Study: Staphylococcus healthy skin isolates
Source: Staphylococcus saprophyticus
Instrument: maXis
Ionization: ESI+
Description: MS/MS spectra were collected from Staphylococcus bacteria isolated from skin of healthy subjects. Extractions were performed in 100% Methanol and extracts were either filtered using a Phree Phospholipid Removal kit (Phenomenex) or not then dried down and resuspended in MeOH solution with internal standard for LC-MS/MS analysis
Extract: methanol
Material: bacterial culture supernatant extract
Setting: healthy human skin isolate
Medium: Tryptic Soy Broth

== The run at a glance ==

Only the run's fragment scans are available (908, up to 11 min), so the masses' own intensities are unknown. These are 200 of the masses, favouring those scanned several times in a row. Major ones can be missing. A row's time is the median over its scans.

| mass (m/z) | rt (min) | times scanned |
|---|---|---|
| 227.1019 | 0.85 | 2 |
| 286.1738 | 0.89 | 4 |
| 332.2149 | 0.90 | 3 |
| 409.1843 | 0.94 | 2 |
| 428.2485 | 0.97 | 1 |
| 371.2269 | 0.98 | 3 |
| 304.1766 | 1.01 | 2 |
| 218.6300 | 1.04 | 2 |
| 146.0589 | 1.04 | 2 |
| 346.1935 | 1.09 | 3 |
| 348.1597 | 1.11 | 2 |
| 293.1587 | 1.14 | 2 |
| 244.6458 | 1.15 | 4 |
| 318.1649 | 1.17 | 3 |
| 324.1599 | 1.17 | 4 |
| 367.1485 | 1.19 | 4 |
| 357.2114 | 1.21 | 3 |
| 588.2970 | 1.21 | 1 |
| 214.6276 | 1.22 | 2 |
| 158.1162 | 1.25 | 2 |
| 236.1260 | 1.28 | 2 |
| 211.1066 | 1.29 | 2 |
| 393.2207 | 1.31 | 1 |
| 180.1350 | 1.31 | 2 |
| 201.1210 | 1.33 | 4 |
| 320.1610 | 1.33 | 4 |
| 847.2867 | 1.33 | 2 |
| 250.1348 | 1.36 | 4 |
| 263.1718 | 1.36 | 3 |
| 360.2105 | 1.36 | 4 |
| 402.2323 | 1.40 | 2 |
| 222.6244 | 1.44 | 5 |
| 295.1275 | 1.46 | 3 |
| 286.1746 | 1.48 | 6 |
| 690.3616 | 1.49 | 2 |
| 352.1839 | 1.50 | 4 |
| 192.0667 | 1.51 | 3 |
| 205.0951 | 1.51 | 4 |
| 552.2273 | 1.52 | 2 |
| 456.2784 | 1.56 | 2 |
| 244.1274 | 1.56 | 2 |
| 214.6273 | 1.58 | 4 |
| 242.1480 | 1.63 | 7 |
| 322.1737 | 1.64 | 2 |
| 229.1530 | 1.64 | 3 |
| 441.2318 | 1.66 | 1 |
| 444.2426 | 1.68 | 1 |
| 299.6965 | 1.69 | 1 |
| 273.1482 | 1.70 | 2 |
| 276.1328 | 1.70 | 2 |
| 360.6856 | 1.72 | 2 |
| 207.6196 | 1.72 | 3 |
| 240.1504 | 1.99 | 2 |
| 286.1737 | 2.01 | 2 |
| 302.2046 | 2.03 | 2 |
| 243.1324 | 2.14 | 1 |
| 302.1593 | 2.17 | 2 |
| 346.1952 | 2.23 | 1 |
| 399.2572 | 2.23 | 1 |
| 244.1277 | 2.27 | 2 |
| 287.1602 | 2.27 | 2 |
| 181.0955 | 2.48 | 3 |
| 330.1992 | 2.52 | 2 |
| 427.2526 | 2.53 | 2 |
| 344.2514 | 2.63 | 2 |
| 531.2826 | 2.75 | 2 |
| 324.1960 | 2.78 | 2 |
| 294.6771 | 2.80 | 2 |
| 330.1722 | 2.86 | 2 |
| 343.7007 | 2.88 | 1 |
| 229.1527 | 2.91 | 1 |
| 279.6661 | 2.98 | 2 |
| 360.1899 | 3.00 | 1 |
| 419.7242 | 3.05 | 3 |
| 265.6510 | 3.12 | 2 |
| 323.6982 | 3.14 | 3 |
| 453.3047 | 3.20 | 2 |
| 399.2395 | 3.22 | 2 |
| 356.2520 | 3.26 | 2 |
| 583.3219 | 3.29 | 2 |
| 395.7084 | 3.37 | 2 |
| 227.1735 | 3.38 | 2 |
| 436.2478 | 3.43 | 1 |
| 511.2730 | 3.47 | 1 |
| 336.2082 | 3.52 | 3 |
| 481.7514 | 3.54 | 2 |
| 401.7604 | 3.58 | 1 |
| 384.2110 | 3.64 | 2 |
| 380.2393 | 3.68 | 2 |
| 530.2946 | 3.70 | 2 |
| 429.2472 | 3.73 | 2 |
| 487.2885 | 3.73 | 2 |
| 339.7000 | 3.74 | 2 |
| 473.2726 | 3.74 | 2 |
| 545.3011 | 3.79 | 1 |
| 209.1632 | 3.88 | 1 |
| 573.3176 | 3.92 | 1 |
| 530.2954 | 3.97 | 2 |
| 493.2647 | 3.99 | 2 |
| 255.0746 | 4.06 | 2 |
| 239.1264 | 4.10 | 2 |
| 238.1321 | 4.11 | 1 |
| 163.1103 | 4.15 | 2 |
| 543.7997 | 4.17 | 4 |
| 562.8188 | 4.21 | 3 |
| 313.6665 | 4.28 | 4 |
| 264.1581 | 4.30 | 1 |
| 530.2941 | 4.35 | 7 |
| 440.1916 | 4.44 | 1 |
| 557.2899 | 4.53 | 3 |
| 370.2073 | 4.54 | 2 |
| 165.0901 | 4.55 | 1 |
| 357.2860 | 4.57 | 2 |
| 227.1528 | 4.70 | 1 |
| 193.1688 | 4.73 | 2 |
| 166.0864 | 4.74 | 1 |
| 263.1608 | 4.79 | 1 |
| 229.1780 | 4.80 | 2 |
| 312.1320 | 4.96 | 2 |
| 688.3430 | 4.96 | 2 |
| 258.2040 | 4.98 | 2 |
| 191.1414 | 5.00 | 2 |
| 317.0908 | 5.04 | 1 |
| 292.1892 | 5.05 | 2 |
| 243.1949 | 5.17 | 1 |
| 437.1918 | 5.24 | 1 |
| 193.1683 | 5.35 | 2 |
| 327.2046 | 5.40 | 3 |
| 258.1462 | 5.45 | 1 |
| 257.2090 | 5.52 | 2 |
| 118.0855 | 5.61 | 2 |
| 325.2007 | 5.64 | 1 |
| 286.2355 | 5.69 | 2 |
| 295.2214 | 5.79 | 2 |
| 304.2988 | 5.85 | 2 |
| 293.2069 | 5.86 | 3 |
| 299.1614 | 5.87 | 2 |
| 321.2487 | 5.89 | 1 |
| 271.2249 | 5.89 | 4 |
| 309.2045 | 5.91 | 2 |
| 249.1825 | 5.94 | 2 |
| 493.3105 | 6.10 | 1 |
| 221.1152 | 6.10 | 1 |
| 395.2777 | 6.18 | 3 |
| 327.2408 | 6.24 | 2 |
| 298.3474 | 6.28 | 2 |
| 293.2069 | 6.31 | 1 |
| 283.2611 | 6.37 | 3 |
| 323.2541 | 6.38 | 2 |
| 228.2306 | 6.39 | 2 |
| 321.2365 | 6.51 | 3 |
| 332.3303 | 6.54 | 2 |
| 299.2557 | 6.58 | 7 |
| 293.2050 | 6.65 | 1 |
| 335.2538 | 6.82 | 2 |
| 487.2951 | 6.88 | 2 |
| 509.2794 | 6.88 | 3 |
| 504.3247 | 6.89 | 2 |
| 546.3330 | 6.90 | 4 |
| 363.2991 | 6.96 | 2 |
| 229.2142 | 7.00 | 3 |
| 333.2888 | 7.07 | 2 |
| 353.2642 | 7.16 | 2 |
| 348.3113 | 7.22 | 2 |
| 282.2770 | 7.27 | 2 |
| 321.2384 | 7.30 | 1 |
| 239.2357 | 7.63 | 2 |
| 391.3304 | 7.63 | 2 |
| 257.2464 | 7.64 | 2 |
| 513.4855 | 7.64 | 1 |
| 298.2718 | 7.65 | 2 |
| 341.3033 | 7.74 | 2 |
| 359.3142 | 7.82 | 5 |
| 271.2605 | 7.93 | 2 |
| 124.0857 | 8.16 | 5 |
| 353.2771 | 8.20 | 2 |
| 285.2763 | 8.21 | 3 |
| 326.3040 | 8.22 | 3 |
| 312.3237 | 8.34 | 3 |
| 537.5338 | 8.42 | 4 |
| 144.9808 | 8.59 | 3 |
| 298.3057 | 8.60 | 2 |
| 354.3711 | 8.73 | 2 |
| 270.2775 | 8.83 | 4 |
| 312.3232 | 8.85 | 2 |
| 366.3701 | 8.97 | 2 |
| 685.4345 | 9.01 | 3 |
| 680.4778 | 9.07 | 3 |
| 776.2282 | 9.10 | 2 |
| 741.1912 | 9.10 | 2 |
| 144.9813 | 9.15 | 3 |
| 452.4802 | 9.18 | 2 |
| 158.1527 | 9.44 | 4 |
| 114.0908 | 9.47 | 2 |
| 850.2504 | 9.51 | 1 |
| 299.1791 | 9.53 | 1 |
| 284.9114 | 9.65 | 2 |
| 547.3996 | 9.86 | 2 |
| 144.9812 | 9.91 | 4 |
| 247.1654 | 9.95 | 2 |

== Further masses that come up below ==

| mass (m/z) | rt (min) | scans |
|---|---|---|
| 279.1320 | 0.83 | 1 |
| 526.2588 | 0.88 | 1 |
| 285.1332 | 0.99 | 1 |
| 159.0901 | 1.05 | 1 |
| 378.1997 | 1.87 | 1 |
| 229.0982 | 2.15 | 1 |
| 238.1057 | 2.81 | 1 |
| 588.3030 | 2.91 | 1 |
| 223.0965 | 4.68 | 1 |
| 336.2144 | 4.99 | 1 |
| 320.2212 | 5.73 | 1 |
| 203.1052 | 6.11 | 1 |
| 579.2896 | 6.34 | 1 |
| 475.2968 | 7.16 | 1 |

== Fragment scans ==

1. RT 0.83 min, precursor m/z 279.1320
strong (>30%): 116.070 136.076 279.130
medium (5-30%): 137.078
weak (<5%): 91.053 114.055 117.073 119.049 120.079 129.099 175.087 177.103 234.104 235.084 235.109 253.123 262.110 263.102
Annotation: Tentative: tyrosyl-proline (C14H18N2O4, [M+H]+), C(=O)(C(N)Cc1ccc(O)cc1)N1CCCC1C(=O)O, or a close isomer.
Assigned peaks:
262.110: C14H16NO4+ (NH3 lost)
136.076: C8H10NO+ (C6H9NO3 lost)
120.079: C8H10N+ (C6H9NO4 lost)
119.049: C8H7O+ (C6H12N2O3 lost)
116.070: C5H10NO2+ (C9H9NO2 lost)
114.055: C5H8NO2+ (C9H11NO2 lost)
91.053: C7H7+ (C7H12N2O4 lost)

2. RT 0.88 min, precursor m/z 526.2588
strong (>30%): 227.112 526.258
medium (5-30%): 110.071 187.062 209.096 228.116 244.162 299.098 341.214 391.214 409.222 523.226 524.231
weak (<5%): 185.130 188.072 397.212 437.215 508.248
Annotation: [M+H]+ of C22H35N7O8; a weak lead is CC(C)CC(NC(=O)CNC(=O)C(N)CCC(=O)O)C(=O)NC(Cc1cnc[nH]1)C(=O)NC(C)C(=O)O or something close to it. (p = 0.51). Likely class: Polypeptides. A better scan would help confirm this.
Candidates for C22H35N7O8 [M+H]+, with the chance of each:
0.22 CC(C)CC(NC(=O)CNC(=O)C(N)CCC(=O)O)C(=O)NC(Cc1cnc[nH]1)C(=O)NC(C)C(=O)O
0.03 CCC(C)C(NC(=O)CNC(=O)C(N)CCC(=O)O)C(=O)NC(Cc1cnc[nH]1)C(=O)NC(C)C(=O)O (in silico)
0.75 something else
Assigned peaks:
526.258: precursor
508.248: C22H34N7O7+ (H2O lost)
437.215: C19H29N6O6+ (C3H7NO2 lost)
391.214: C16H31N4O7+ (C6H5N3O lost)
299.098: C11H15N4O6+
209.096: C15H13O+
188.072: C11H10NO2+
110.071: C5H8N3+

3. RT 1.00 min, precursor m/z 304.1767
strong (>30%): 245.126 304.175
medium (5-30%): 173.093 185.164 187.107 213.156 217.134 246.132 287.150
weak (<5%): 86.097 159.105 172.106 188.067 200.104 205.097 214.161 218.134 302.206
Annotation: [M+H]+ of C15H21N5O2; a weak lead is N=C(N)NCCCC1NC(=O)C(Cc2ccccc2)NC1=O or something close to it. (p = 0.62).
Assigned peaks:
304.175: precursor
287.150: C15H19N4O2+ (NH3 lost)
245.126: C14H17N2O2+ (CH5N3 lost)
217.134: C13H17N2O+ (C2H5N3O lost)
205.097: C11H13N2O2+ (C4H9N3 lost)
172.106: C7H14N3O2+ (C8H8N2 lost)
86.097: C5H12N+

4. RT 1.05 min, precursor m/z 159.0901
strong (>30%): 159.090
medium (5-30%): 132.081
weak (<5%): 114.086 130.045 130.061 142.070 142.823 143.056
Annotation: [M+H]+ of C10H10N2; best candidate, uncertain: 1,5-Naphthalenediamine, Nc1cccc2c(N)cccc12. (p = 0.51).
Candidates for C10H10N2 [M+H]+, with the chance of each:
0.51 1,5-Naphthalenediamine, Nc1cccc2c(N)cccc12
0.03 5,6,7,8-tetrahydroisoquinoline-5-carbonitrile, N#CC1CCCc2cnccc21
0.46 something else
Assigned peaks:
159.090: precursor
132.081: C9H10N+ (HCN lost)

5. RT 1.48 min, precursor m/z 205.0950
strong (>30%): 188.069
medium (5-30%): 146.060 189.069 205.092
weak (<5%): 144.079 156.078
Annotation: Likely Tryptophan, NC(Cc1c[nH]c2ccccc12)C(=O)O (C11H12N2O2, [M+H]+). (p = 0.75). Likely class: Indoles and derivatives.
Candidates for C11H12N2O2 [M+H]+, with the chance of each:
0.75 Tryptophan, NC(Cc1c[nH]c2ccccc12)C(=O)O
0.25 something else
Assigned peaks:
188.069: C11H10NO2+ (NH3 lost)
146.060: C9H8NO+ (C2H5NO lost)

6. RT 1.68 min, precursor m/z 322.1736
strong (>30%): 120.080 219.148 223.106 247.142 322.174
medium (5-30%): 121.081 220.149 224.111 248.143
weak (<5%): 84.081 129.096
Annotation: Likely Val-Phe-Gly, CC(C)C(N)C(=O)NC(Cc1ccccc1)C(=O)NCC(=O)O or a close isomer (C16H23N3O4, [M+H]+). (p = 0.77). Likely class: Polypeptides.
Assigned peaks:
322.174: precursor
247.142: C14H19N2O2+ (C2H5NO2 lost)
223.106: C11H15N2O3+ (C5H9NO lost)
219.148: C13H19N2O+ (C3H5NO3 lost)
120.080: C8H10N+

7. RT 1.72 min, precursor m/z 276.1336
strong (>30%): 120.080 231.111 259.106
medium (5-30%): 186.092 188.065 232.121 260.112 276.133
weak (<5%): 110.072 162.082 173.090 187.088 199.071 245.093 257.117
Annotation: [M+H]+ of C14H17N3O3; a weak lead is Cyclo(S-Phe-S-Gln), NC(=O)CCC1NC(=O)C(Cc2ccccc2)NC1=O or something close to it. (p = 0.62). Likely class: Carboxylic acids and derivatives.
Assigned peaks:
276.133: precursor
259.106: C14H15N2O3+ (NH3 lost)
231.111: C13H15N2O2+ (CH3NO lost)
186.092: C12H12NO+ (C2H6N2O2 lost)
120.080: C8H10N+ (C6H8N2O3 lost)

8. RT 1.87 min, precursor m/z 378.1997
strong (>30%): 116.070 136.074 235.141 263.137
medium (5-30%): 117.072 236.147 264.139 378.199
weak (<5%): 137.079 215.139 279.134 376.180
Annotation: [M+H]+ of C19H27N3O5; a weak lead is Val-Tyr-Pro, CC(C)C(N)C(=O)NC(Cc1ccc(O)cc1)C(=O)N1CCCC1C(=O)O or something close to it. (p = 0.50). Likely class: Carboxylic acids and derivatives.
Candidates for C19H27N3O5 [M+H]+, with the chance of each:
0.13 Val-Tyr-Pro, CC(C)C(N)C(=O)NC(Cc1ccc(O)cc1)C(=O)N1CCCC1C(=O)O
0.04 Tyr-Val-Pro, CC(C)C(NC(=O)C(N)Cc1ccc(O)cc1)C(=O)N1CCCC1C(=O)O
0.83 something else
Assigned peaks:
378.199: precursor
279.134: C14H19N2O4+ (C5H9NO lost)
263.137: C14H19N2O3+ (C5H9NO2 lost)
136.074: C8H10NO+
116.070: C5H10NO2+

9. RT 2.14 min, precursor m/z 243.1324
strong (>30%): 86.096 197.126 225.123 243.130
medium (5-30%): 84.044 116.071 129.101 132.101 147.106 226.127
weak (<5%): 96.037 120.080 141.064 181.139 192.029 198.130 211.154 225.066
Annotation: C11H18N2O4, [M+H]+: PyroglutamylIsoleucine or an isomer (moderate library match). C1CC(C(=O)NC(C(=O)O)C(C)CC)NC1=O. Compound class: Carboxylic acids and derivatives.
Assigned peaks:
225.123: C11H17N2O3+ (H2O lost)
197.126: C10H17N2O2+ (CH2O2 lost)
132.101: C6H14NO2+ (C5H5NO2 lost)
86.096: C5H12N+ (C6H7NO4 lost)

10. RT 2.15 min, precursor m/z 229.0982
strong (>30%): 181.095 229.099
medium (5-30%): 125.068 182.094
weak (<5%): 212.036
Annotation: [M+H]+ of C10H16N2O2S; a weak lead is cyclo(methionylpropyl), CSCCC1NC(=O)C2CCCN2C1=O or something close to it. (p = 0.56).
Assigned peaks:
229.099: precursor
181.095: C9H13N2O2+ (CH4S lost)

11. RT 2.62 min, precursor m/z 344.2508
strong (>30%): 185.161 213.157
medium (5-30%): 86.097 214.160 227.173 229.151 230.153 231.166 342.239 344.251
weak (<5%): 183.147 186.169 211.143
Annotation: [M+H]+ of C17H33N3O4; a weak lead is Ile-Val-Leu, CCC(C)C(N)C(=O)NC(C(=O)NC(CC(C)C)C(=O)O)C(C)C or something close to it.

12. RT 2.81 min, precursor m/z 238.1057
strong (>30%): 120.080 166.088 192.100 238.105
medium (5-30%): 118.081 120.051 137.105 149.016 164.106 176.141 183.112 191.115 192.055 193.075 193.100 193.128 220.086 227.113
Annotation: [M+H]+ of C12H15NO4; best candidate, uncertain: N-lactoyl-phenylalanine, CC(O)C(=O)NC(Cc1ccccc1)C(=O)O. (p = 0.57). Likely class: Carboxylic acids and derivatives. A better scan would help confirm this.
Candidates for C12H15NO4 [M+H]+, with the chance of each:
0.57 N-lactoyl-phenylalanine, CC(O)C(=O)NC(Cc1ccccc1)C(=O)O
0.06 3-hydroxypropionyl phenylalanine, O=C(CCO)NC(Cc1ccccc1)C(=O)O
0.37 something else
Assigned peaks:
238.105: precursor
192.100: C11H14NO2+ (CH2O2 lost)
164.106: C10H14NO+ (C2H2O3 lost)
120.080: C8H10N+ (C4H6O4 lost)

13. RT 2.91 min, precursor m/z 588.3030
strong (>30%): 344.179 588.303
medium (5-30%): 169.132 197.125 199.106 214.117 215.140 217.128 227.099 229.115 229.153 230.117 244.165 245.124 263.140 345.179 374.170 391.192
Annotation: [M+H]+ of C29H41N5O8; a weak lead is CC(C)C(NC(=O)C1CCCN1)C(=O)NC(CCC(=O)O)C(=O)N1CCCC1C(=O)NC(Cc1ccccc1)C(=O)O or something close to it. A better scan would help confirm this. (p = 0.51).
Assigned peaks:
588.303: precursor
391.192: C25H27O4+ (C4H15N5O4 lost)
245.124: C9H17N4O4+
244.165: C11H22N3O3+
230.117: C14H16NO2+
229.153: C11H21N2O3+
229.115: C5H17N4O6+
227.099: C5H15N4O6+
217.128: C8H17N4O3+
214.117: C9H16N3O3+
197.125: C5H17N4O4+
169.132: C9H17N2O+

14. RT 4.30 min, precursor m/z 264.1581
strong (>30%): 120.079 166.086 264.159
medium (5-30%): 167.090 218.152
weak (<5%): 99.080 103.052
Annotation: C15H21NO3, seen as [M+H]+. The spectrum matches Phe-C6:0, O=C(O)C(Cc1ccccc1)NC(=O)CCCCC (MSI level 2).
Assigned peaks:
264.159: precursor
218.152: C14H20NO+ (CH2O2 lost)
166.086: C9H12NO2+ from *NC(Cc1ccccc1)C(=O)O
120.079: C8H10N+ phenylalanine immonium
99.080: C6H11O+ from *C(=O)CCCCC

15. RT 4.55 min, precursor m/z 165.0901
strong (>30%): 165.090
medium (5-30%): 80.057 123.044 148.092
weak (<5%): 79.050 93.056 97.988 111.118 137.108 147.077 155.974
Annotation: [M+H]+ of C10H12O2; best candidate, uncertain: Propyl benzoate, CCCOC(=O)c1ccccc1.

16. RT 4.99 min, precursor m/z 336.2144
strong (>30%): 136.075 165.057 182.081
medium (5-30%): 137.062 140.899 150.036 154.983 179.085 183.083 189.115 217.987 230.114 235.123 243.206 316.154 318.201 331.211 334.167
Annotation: [M+H]+ of C19H29NO4; best candidate, uncertain: C10:0 N-Acyl Tyrosine, CCCCCCCCCC(=O)NC(Cc1ccc(O)cc1)C(=O)O. (p = 0.52).
Candidates for C19H29NO4 [M+H]+, with the chance of each:
0.52 C10:0 N-Acyl Tyrosine, CCCCCCCCCC(=O)NC(Cc1ccc(O)cc1)C(=O)O
0.48 something else
Assigned peaks:
182.081: C9H12NO3+ (C10H18O lost)
179.085: C14H11+
136.075: C8H10NO+

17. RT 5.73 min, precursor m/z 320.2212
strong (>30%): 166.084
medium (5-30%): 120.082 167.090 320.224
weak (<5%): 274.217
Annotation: Likely Phe-C10:0, CCCCCCCCCC(=O)NC(Cc1ccccc1)C(=O)O (C19H29NO3, [M+H]+). (p = 0.75). Likely class: Carboxylic acids and derivatives.
Candidates for C19H29NO3 [M+H]+, with the chance of each:
0.75 Phe-C10:0, CCCCCCCCCC(=O)NC(Cc1ccccc1)C(=O)O
0.25 something else
Assigned peaks:
320.224: precursor
274.217: C18H28NO+ (CH2O2 lost)
166.084: C9H12NO2+ from *NC(Cc1ccccc1)C(=O)O
120.082: C8H10N+ phenylalanine immonium

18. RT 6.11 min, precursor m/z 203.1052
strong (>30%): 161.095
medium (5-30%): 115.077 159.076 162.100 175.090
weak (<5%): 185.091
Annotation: [M+H]+ of C13H14O2; a weak lead is CC(=O)c1ccc2c(c1)C=CC(C)(C)O2 or something close to it. A better scan would help confirm this. (p = 0.57).
Candidates for C13H14O2 [M+H]+, with the chance of each:
0.40 CC(=O)c1ccc2c(c1)C=CC(C)(C)O2
0.08 octadecanoyl-[ACP], C=C(C)C1Cc2cc(C(C)=O)ccc2O1
0.52 something else
Assigned peaks:
161.095: C11H13O+ (C2H2O lost)
115.077: C6H11O2+ (C7H4 lost)

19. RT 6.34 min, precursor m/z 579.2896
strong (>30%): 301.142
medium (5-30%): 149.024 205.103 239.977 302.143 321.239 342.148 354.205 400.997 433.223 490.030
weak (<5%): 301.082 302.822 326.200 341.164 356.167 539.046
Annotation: [2M+Na]+ of C16H22O4; a weak lead is Dibutyl phthalate, CCCCOC(=O)c1ccccc1C(=O)OCCCC or something close to it. (p = 0.56). Likely class: Benzene and substituted derivatives. Another ion of the same compound would help confirm this.
Assigned peaks:
149.024: C8H5O3+

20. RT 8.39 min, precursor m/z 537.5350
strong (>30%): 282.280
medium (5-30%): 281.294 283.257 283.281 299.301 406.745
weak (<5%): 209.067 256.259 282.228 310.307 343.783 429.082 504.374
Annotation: [M+H]+ of C34H68N2O2; a weak lead is N-[2-(hexadecanoylamino)ethyl]hexadecanamide, CCCCCCCCCCCCCCCC(=O)NCCNC(=O)CCCCCCCCCCCCCCC or something close to it. (p = 0.70). Likely class: Fatty Acyls.
Assigned peaks:
282.280: C18H36NO+
281.294: C18H37N2+

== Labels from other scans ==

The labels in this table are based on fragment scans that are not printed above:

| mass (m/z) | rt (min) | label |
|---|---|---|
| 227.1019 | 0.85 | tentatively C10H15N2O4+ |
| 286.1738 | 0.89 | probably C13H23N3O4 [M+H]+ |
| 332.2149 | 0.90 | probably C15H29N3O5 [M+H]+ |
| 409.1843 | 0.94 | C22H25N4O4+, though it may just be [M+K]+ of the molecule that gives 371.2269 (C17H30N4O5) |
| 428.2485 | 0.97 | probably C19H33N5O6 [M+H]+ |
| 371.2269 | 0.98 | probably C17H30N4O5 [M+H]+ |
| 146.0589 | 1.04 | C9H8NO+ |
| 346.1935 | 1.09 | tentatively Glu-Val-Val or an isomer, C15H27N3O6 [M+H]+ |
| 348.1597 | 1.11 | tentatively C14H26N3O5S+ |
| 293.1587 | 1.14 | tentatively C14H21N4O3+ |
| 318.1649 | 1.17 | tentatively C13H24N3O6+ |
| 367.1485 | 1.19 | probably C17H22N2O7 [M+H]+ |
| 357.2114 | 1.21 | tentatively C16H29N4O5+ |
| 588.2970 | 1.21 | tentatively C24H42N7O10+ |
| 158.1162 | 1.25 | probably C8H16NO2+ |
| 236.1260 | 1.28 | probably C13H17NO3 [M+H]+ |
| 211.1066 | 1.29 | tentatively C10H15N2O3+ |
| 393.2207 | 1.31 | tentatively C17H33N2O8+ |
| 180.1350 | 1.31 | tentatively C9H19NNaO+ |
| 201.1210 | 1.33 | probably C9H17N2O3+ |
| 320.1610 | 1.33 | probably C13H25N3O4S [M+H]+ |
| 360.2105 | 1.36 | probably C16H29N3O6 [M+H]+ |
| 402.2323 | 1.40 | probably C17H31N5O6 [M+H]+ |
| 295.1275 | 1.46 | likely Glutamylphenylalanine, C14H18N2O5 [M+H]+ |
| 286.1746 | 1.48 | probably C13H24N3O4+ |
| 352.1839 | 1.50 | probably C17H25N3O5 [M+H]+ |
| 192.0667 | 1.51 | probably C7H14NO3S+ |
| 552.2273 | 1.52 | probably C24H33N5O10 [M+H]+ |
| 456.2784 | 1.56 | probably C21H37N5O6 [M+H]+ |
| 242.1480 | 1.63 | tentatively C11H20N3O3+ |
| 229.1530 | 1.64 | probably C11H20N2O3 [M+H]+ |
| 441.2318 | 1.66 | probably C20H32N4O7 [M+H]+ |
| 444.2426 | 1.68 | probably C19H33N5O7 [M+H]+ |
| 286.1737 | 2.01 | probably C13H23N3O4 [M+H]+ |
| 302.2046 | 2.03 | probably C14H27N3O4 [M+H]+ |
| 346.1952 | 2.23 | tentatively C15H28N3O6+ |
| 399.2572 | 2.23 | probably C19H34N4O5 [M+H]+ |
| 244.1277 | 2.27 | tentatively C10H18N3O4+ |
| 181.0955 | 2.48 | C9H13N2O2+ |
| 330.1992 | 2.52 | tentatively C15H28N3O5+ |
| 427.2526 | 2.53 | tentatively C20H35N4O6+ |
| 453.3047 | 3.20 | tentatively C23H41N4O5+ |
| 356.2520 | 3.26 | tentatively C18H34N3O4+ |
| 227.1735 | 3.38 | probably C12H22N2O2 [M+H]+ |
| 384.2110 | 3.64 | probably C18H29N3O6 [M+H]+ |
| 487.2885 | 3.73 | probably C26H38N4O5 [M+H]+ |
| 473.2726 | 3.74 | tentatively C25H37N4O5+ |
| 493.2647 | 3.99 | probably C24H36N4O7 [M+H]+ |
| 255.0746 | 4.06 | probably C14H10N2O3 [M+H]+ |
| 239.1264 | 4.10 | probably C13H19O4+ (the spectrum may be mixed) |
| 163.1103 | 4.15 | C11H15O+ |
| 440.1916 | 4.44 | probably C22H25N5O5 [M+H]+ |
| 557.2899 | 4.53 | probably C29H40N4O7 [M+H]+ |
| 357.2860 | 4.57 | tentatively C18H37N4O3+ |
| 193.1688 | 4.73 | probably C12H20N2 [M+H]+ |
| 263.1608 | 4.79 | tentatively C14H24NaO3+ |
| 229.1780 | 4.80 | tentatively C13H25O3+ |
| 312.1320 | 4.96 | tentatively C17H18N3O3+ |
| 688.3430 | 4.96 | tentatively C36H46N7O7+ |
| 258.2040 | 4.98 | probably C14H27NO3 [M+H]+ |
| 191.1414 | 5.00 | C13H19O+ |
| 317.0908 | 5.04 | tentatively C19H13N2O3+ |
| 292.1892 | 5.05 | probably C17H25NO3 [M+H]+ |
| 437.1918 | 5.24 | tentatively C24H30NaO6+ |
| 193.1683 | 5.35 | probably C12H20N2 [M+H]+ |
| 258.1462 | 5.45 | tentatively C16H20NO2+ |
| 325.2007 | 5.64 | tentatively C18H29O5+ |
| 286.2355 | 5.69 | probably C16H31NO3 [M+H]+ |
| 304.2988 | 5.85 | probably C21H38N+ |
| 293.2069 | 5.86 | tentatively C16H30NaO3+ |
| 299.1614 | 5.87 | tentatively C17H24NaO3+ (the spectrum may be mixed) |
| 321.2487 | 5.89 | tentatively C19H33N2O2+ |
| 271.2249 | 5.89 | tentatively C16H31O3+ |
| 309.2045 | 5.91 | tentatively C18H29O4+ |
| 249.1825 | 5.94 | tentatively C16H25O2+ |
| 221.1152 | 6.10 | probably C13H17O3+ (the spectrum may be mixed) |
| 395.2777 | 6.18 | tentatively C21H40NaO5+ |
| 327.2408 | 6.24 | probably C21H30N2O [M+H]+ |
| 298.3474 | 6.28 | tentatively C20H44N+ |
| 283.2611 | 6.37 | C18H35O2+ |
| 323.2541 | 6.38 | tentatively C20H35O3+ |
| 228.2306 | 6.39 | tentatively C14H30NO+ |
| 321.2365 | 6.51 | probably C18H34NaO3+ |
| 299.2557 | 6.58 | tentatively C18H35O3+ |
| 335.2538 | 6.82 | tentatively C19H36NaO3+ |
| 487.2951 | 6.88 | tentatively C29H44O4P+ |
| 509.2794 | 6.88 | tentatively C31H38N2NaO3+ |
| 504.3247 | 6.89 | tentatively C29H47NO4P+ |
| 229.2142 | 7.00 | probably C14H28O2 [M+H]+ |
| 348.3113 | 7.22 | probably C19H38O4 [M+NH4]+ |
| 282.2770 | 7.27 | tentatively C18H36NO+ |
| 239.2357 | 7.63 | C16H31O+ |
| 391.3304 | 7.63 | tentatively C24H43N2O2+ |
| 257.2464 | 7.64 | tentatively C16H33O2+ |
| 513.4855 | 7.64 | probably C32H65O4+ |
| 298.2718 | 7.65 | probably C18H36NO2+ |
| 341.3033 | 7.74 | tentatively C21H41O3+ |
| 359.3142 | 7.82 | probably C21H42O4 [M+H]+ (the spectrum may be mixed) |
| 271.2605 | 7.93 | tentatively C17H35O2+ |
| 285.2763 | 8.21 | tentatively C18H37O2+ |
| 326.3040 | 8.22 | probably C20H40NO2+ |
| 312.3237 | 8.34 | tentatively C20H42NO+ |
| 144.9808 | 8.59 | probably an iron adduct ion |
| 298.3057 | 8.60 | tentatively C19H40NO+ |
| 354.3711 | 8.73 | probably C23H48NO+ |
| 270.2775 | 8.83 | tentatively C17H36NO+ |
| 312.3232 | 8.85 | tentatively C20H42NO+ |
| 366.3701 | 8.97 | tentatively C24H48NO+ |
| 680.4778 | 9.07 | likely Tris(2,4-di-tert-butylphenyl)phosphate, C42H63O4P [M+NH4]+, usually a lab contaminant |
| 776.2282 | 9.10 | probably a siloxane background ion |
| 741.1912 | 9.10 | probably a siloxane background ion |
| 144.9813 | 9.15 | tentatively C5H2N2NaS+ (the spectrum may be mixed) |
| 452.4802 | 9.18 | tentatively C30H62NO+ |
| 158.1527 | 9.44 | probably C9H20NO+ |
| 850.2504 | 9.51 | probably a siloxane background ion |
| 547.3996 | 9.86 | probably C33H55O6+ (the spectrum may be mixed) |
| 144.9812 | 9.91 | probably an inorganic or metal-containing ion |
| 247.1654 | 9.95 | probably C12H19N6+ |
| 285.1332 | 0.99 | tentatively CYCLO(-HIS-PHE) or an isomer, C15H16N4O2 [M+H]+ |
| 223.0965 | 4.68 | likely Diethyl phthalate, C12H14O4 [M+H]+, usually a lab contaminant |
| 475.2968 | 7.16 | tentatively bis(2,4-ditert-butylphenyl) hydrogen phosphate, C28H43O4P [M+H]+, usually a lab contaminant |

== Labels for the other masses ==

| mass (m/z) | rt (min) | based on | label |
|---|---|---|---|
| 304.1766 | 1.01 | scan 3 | tentatively N=C(N)NCCCC1NC(=O)C(Cc2ccccc2)NC1=O or an isomer, C15H21N5O2 [M+H]+ |
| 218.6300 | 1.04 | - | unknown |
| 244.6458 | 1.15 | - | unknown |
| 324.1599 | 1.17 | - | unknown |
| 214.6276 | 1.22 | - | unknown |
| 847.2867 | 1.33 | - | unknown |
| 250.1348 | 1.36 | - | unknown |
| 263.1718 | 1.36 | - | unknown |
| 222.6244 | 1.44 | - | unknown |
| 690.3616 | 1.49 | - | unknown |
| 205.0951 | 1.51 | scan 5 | likely Tryptophan, C11H12N2O2 [M+H]+ |
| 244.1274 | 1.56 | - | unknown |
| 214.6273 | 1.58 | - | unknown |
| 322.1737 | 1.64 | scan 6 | likely Val-Phe-Gly or an isomer, C16H23N3O4 [M+H]+ |
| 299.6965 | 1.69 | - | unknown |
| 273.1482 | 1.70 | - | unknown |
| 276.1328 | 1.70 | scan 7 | tentatively Cyclo(S-Phe-S-Gln) or an isomer, C14H17N3O3 [M+H]+ |
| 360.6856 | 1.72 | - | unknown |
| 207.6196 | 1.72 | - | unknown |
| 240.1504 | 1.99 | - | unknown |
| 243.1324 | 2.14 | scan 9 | tentatively PyroglutamylIsoleucine or an isomer, C11H18N2O4 [M+H]+ |
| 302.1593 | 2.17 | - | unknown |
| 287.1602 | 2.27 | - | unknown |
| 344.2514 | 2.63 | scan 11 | tentatively Ile-Val-Leu or an isomer, C17H33N3O4 [M+H]+ |
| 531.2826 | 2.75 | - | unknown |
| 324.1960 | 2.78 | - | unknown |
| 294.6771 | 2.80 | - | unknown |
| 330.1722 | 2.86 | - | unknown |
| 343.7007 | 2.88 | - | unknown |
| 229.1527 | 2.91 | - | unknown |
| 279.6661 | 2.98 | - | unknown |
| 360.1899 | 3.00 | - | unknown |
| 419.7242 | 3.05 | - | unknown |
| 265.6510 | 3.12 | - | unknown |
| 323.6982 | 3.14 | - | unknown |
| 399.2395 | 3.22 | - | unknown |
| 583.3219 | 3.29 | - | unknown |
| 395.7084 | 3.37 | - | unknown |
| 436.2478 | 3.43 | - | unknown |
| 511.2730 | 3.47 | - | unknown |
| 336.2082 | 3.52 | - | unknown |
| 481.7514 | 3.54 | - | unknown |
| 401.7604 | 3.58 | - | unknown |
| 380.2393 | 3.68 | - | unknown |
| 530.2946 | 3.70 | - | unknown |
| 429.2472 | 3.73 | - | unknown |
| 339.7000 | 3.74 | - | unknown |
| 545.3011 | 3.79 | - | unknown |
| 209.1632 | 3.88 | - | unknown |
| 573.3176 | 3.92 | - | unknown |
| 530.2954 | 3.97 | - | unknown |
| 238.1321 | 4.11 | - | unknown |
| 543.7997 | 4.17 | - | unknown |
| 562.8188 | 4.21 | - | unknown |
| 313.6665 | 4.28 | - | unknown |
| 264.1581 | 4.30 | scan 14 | putatively Phe-C6:0, C15H21NO3 [M+H]+ |
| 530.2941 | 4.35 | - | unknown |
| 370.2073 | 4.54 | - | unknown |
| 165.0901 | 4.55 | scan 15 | tentatively Propyl benzoate, C10H12O2 [M+H]+ |
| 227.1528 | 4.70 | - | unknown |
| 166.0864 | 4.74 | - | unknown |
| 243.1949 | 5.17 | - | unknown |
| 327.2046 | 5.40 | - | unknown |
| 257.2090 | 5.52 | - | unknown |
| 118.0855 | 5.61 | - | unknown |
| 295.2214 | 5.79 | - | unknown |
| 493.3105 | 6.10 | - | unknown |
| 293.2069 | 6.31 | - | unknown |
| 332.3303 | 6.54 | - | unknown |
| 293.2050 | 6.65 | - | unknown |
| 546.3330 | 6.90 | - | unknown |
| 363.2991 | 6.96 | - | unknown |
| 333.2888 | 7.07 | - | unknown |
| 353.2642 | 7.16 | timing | probably [M+Na]+ of the molecule that gives 348.3113 (C19H38O4) |
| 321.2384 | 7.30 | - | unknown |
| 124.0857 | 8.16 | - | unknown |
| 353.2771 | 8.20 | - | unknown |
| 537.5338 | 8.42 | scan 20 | tentatively N-[2-(hexadecanoylamino)ethyl]hexadecanamide or an isomer, C34H68N2O2 [M+H]+, usually a lab contaminant |
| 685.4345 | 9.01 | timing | probably [M+Na]+ of the molecule that gives 680.4778 (likely Tris(2,4-di-tert-butylphenyl)phosphate), usually a lab contaminant |
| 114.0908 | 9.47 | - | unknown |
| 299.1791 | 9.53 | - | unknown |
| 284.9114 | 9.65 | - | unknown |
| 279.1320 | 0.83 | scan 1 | tentatively tyrosyl-proline or an isomer, C14H18N2O4 [M+H]+ |
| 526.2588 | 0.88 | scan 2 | tentatively CC(C)CC(NC(=O)CNC(=O)C(N)CCC(=O)O)C(=O)NC(Cc1cnc[nH]1)C(=O)NC(C)C(=O)O or an isomer, C22H35N7O8 [M+H]+ |
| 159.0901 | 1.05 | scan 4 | tentatively 1,5-Naphthalenediamine, C10H10N2 [M+H]+, usually a lab contaminant |
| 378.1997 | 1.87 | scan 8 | tentatively Val-Tyr-Pro or an isomer, C19H27N3O5 [M+H]+ |
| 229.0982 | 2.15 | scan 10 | tentatively cyclo(methionylpropyl) or an isomer, C10H16N2O2S [M+H]+ |
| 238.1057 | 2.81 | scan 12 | tentatively N-lactoyl-phenylalanine, C12H15NO4 [M+H]+ |
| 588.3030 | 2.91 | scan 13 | tentatively CC(C)C(NC(=O)C1CCCN1)C(=O)NC(CCC(=O)O)C(=O)N1CCCC1C(=O)NC(Cc1ccccc1)C(=O)O or an isomer, C29H41N5O8 [M+H]+ |
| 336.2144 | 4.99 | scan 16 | tentatively C10:0 N-Acyl Tyrosine, C19H29NO4 [M+H]+ |
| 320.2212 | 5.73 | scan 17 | likely Phe-C10:0, C19H29NO3 [M+H]+ |
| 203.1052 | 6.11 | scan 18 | tentatively CC(=O)c1ccc2c(c1)C=CC(C)(C)O2 or an isomer, C13H14O2 [M+H]+ |
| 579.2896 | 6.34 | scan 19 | tentatively Dibutyl phthalate or an isomer, C16H22O4 [2M+Na]+, usually a lab contaminant |

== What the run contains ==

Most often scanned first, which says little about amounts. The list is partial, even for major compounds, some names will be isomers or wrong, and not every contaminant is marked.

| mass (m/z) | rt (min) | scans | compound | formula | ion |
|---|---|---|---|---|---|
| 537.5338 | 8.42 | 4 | tentatively N-[2-(hexadecanoylamino)ethyl]hexadecanamide or an isomer, usually a lab contaminant | C34H68N2O2 | [M+H]+ |
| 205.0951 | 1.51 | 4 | likely Tryptophan | C11H12N2O2 | [M+H]+ |
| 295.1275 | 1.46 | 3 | likely Glutamylphenylalanine | C14H18N2O5 | [M+H]+ |
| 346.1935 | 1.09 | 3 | tentatively Glu-Val-Val or an isomer | C15H27N3O6 | [M+H]+ |
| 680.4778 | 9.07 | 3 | likely Tris(2,4-di-tert-butylphenyl)phosphate, usually a lab contaminant | C42H63O4P | [M+NH4]+ |
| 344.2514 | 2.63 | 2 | tentatively Ile-Val-Leu or an isomer | C17H33N3O4 | [M+H]+ |
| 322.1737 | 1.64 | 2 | likely Val-Phe-Gly or an isomer | C16H23N3O4 | [M+H]+ |
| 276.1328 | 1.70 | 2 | tentatively Cyclo(S-Phe-S-Gln) or an isomer | C14H17N3O3 | [M+H]+ |
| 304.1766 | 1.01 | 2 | tentatively N=C(N)NCCCC1NC(=O)C(Cc2ccccc2)NC1=O or an isomer | C15H21N5O2 | [M+H]+ |
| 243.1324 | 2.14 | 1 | tentatively PyroglutamylIsoleucine or an isomer | C11H18N2O4 | [M+H]+ |
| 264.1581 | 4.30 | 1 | putatively Phe-C6:0 | C15H21NO3 | [M+H]+ |
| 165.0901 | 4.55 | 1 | tentatively Propyl benzoate | C10H12O2 | [M+H]+ |
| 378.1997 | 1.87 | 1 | tentatively Val-Tyr-Pro or an isomer | C19H27N3O5 | [M+H]+ |
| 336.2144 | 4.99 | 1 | tentatively C10:0 N-Acyl Tyrosine | C19H29NO4 | [M+H]+ |
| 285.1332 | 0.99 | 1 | tentatively CYCLO(-HIS-PHE) or an isomer | C15H16N4O2 | [M+H]+ |
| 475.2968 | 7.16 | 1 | tentatively bis(2,4-ditert-butylphenyl) hydrogen phosphate, usually a lab contaminant | C28H43O4P | [M+H]+ |
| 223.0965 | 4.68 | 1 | likely Diethyl phthalate, usually a lab contaminant | C12H14O4 | [M+H]+ |
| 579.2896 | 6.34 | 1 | tentatively Dibutyl phthalate or an isomer, usually a lab contaminant | C16H22O4 | [2M+Na]+ |
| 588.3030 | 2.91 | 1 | tentatively CC(C)C(NC(=O)C1CCCN1)C(=O)NC(CCC(=O)O)C(=O)N1CCCC1C(=O)NC(Cc1ccccc1)C(=O)O or an isomer | C29H41N5O8 | [M+H]+ |
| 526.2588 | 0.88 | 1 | tentatively CC(C)CC(NC(=O)CNC(=O)C(N)CCC(=O)O)C(=O)NC(Cc1cnc[nH]1)C(=O)NC(C)C(=O)O or an isomer | C22H35N7O8 | [M+H]+ |
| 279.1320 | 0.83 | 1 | tentatively tyrosyl-proline or an isomer | C14H18N2O4 | [M+H]+ |
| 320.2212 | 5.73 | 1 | likely Phe-C10:0 | C19H29NO3 | [M+H]+ |
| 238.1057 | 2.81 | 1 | tentatively N-lactoyl-phenylalanine | C12H15NO4 | [M+H]+ |
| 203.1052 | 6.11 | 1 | tentatively CC(=O)c1ccc2c(c1)C=CC(C)(C)O2 or an isomer | C13H14O2 | [M+H]+ |
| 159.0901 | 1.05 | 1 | tentatively 1,5-Naphthalenediamine, usually a lab contaminant | C10H10N2 | [M+H]+ |
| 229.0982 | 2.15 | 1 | tentatively cyclo(methionylpropyl) or an isomer | C10H16N2O2S | [M+H]+ |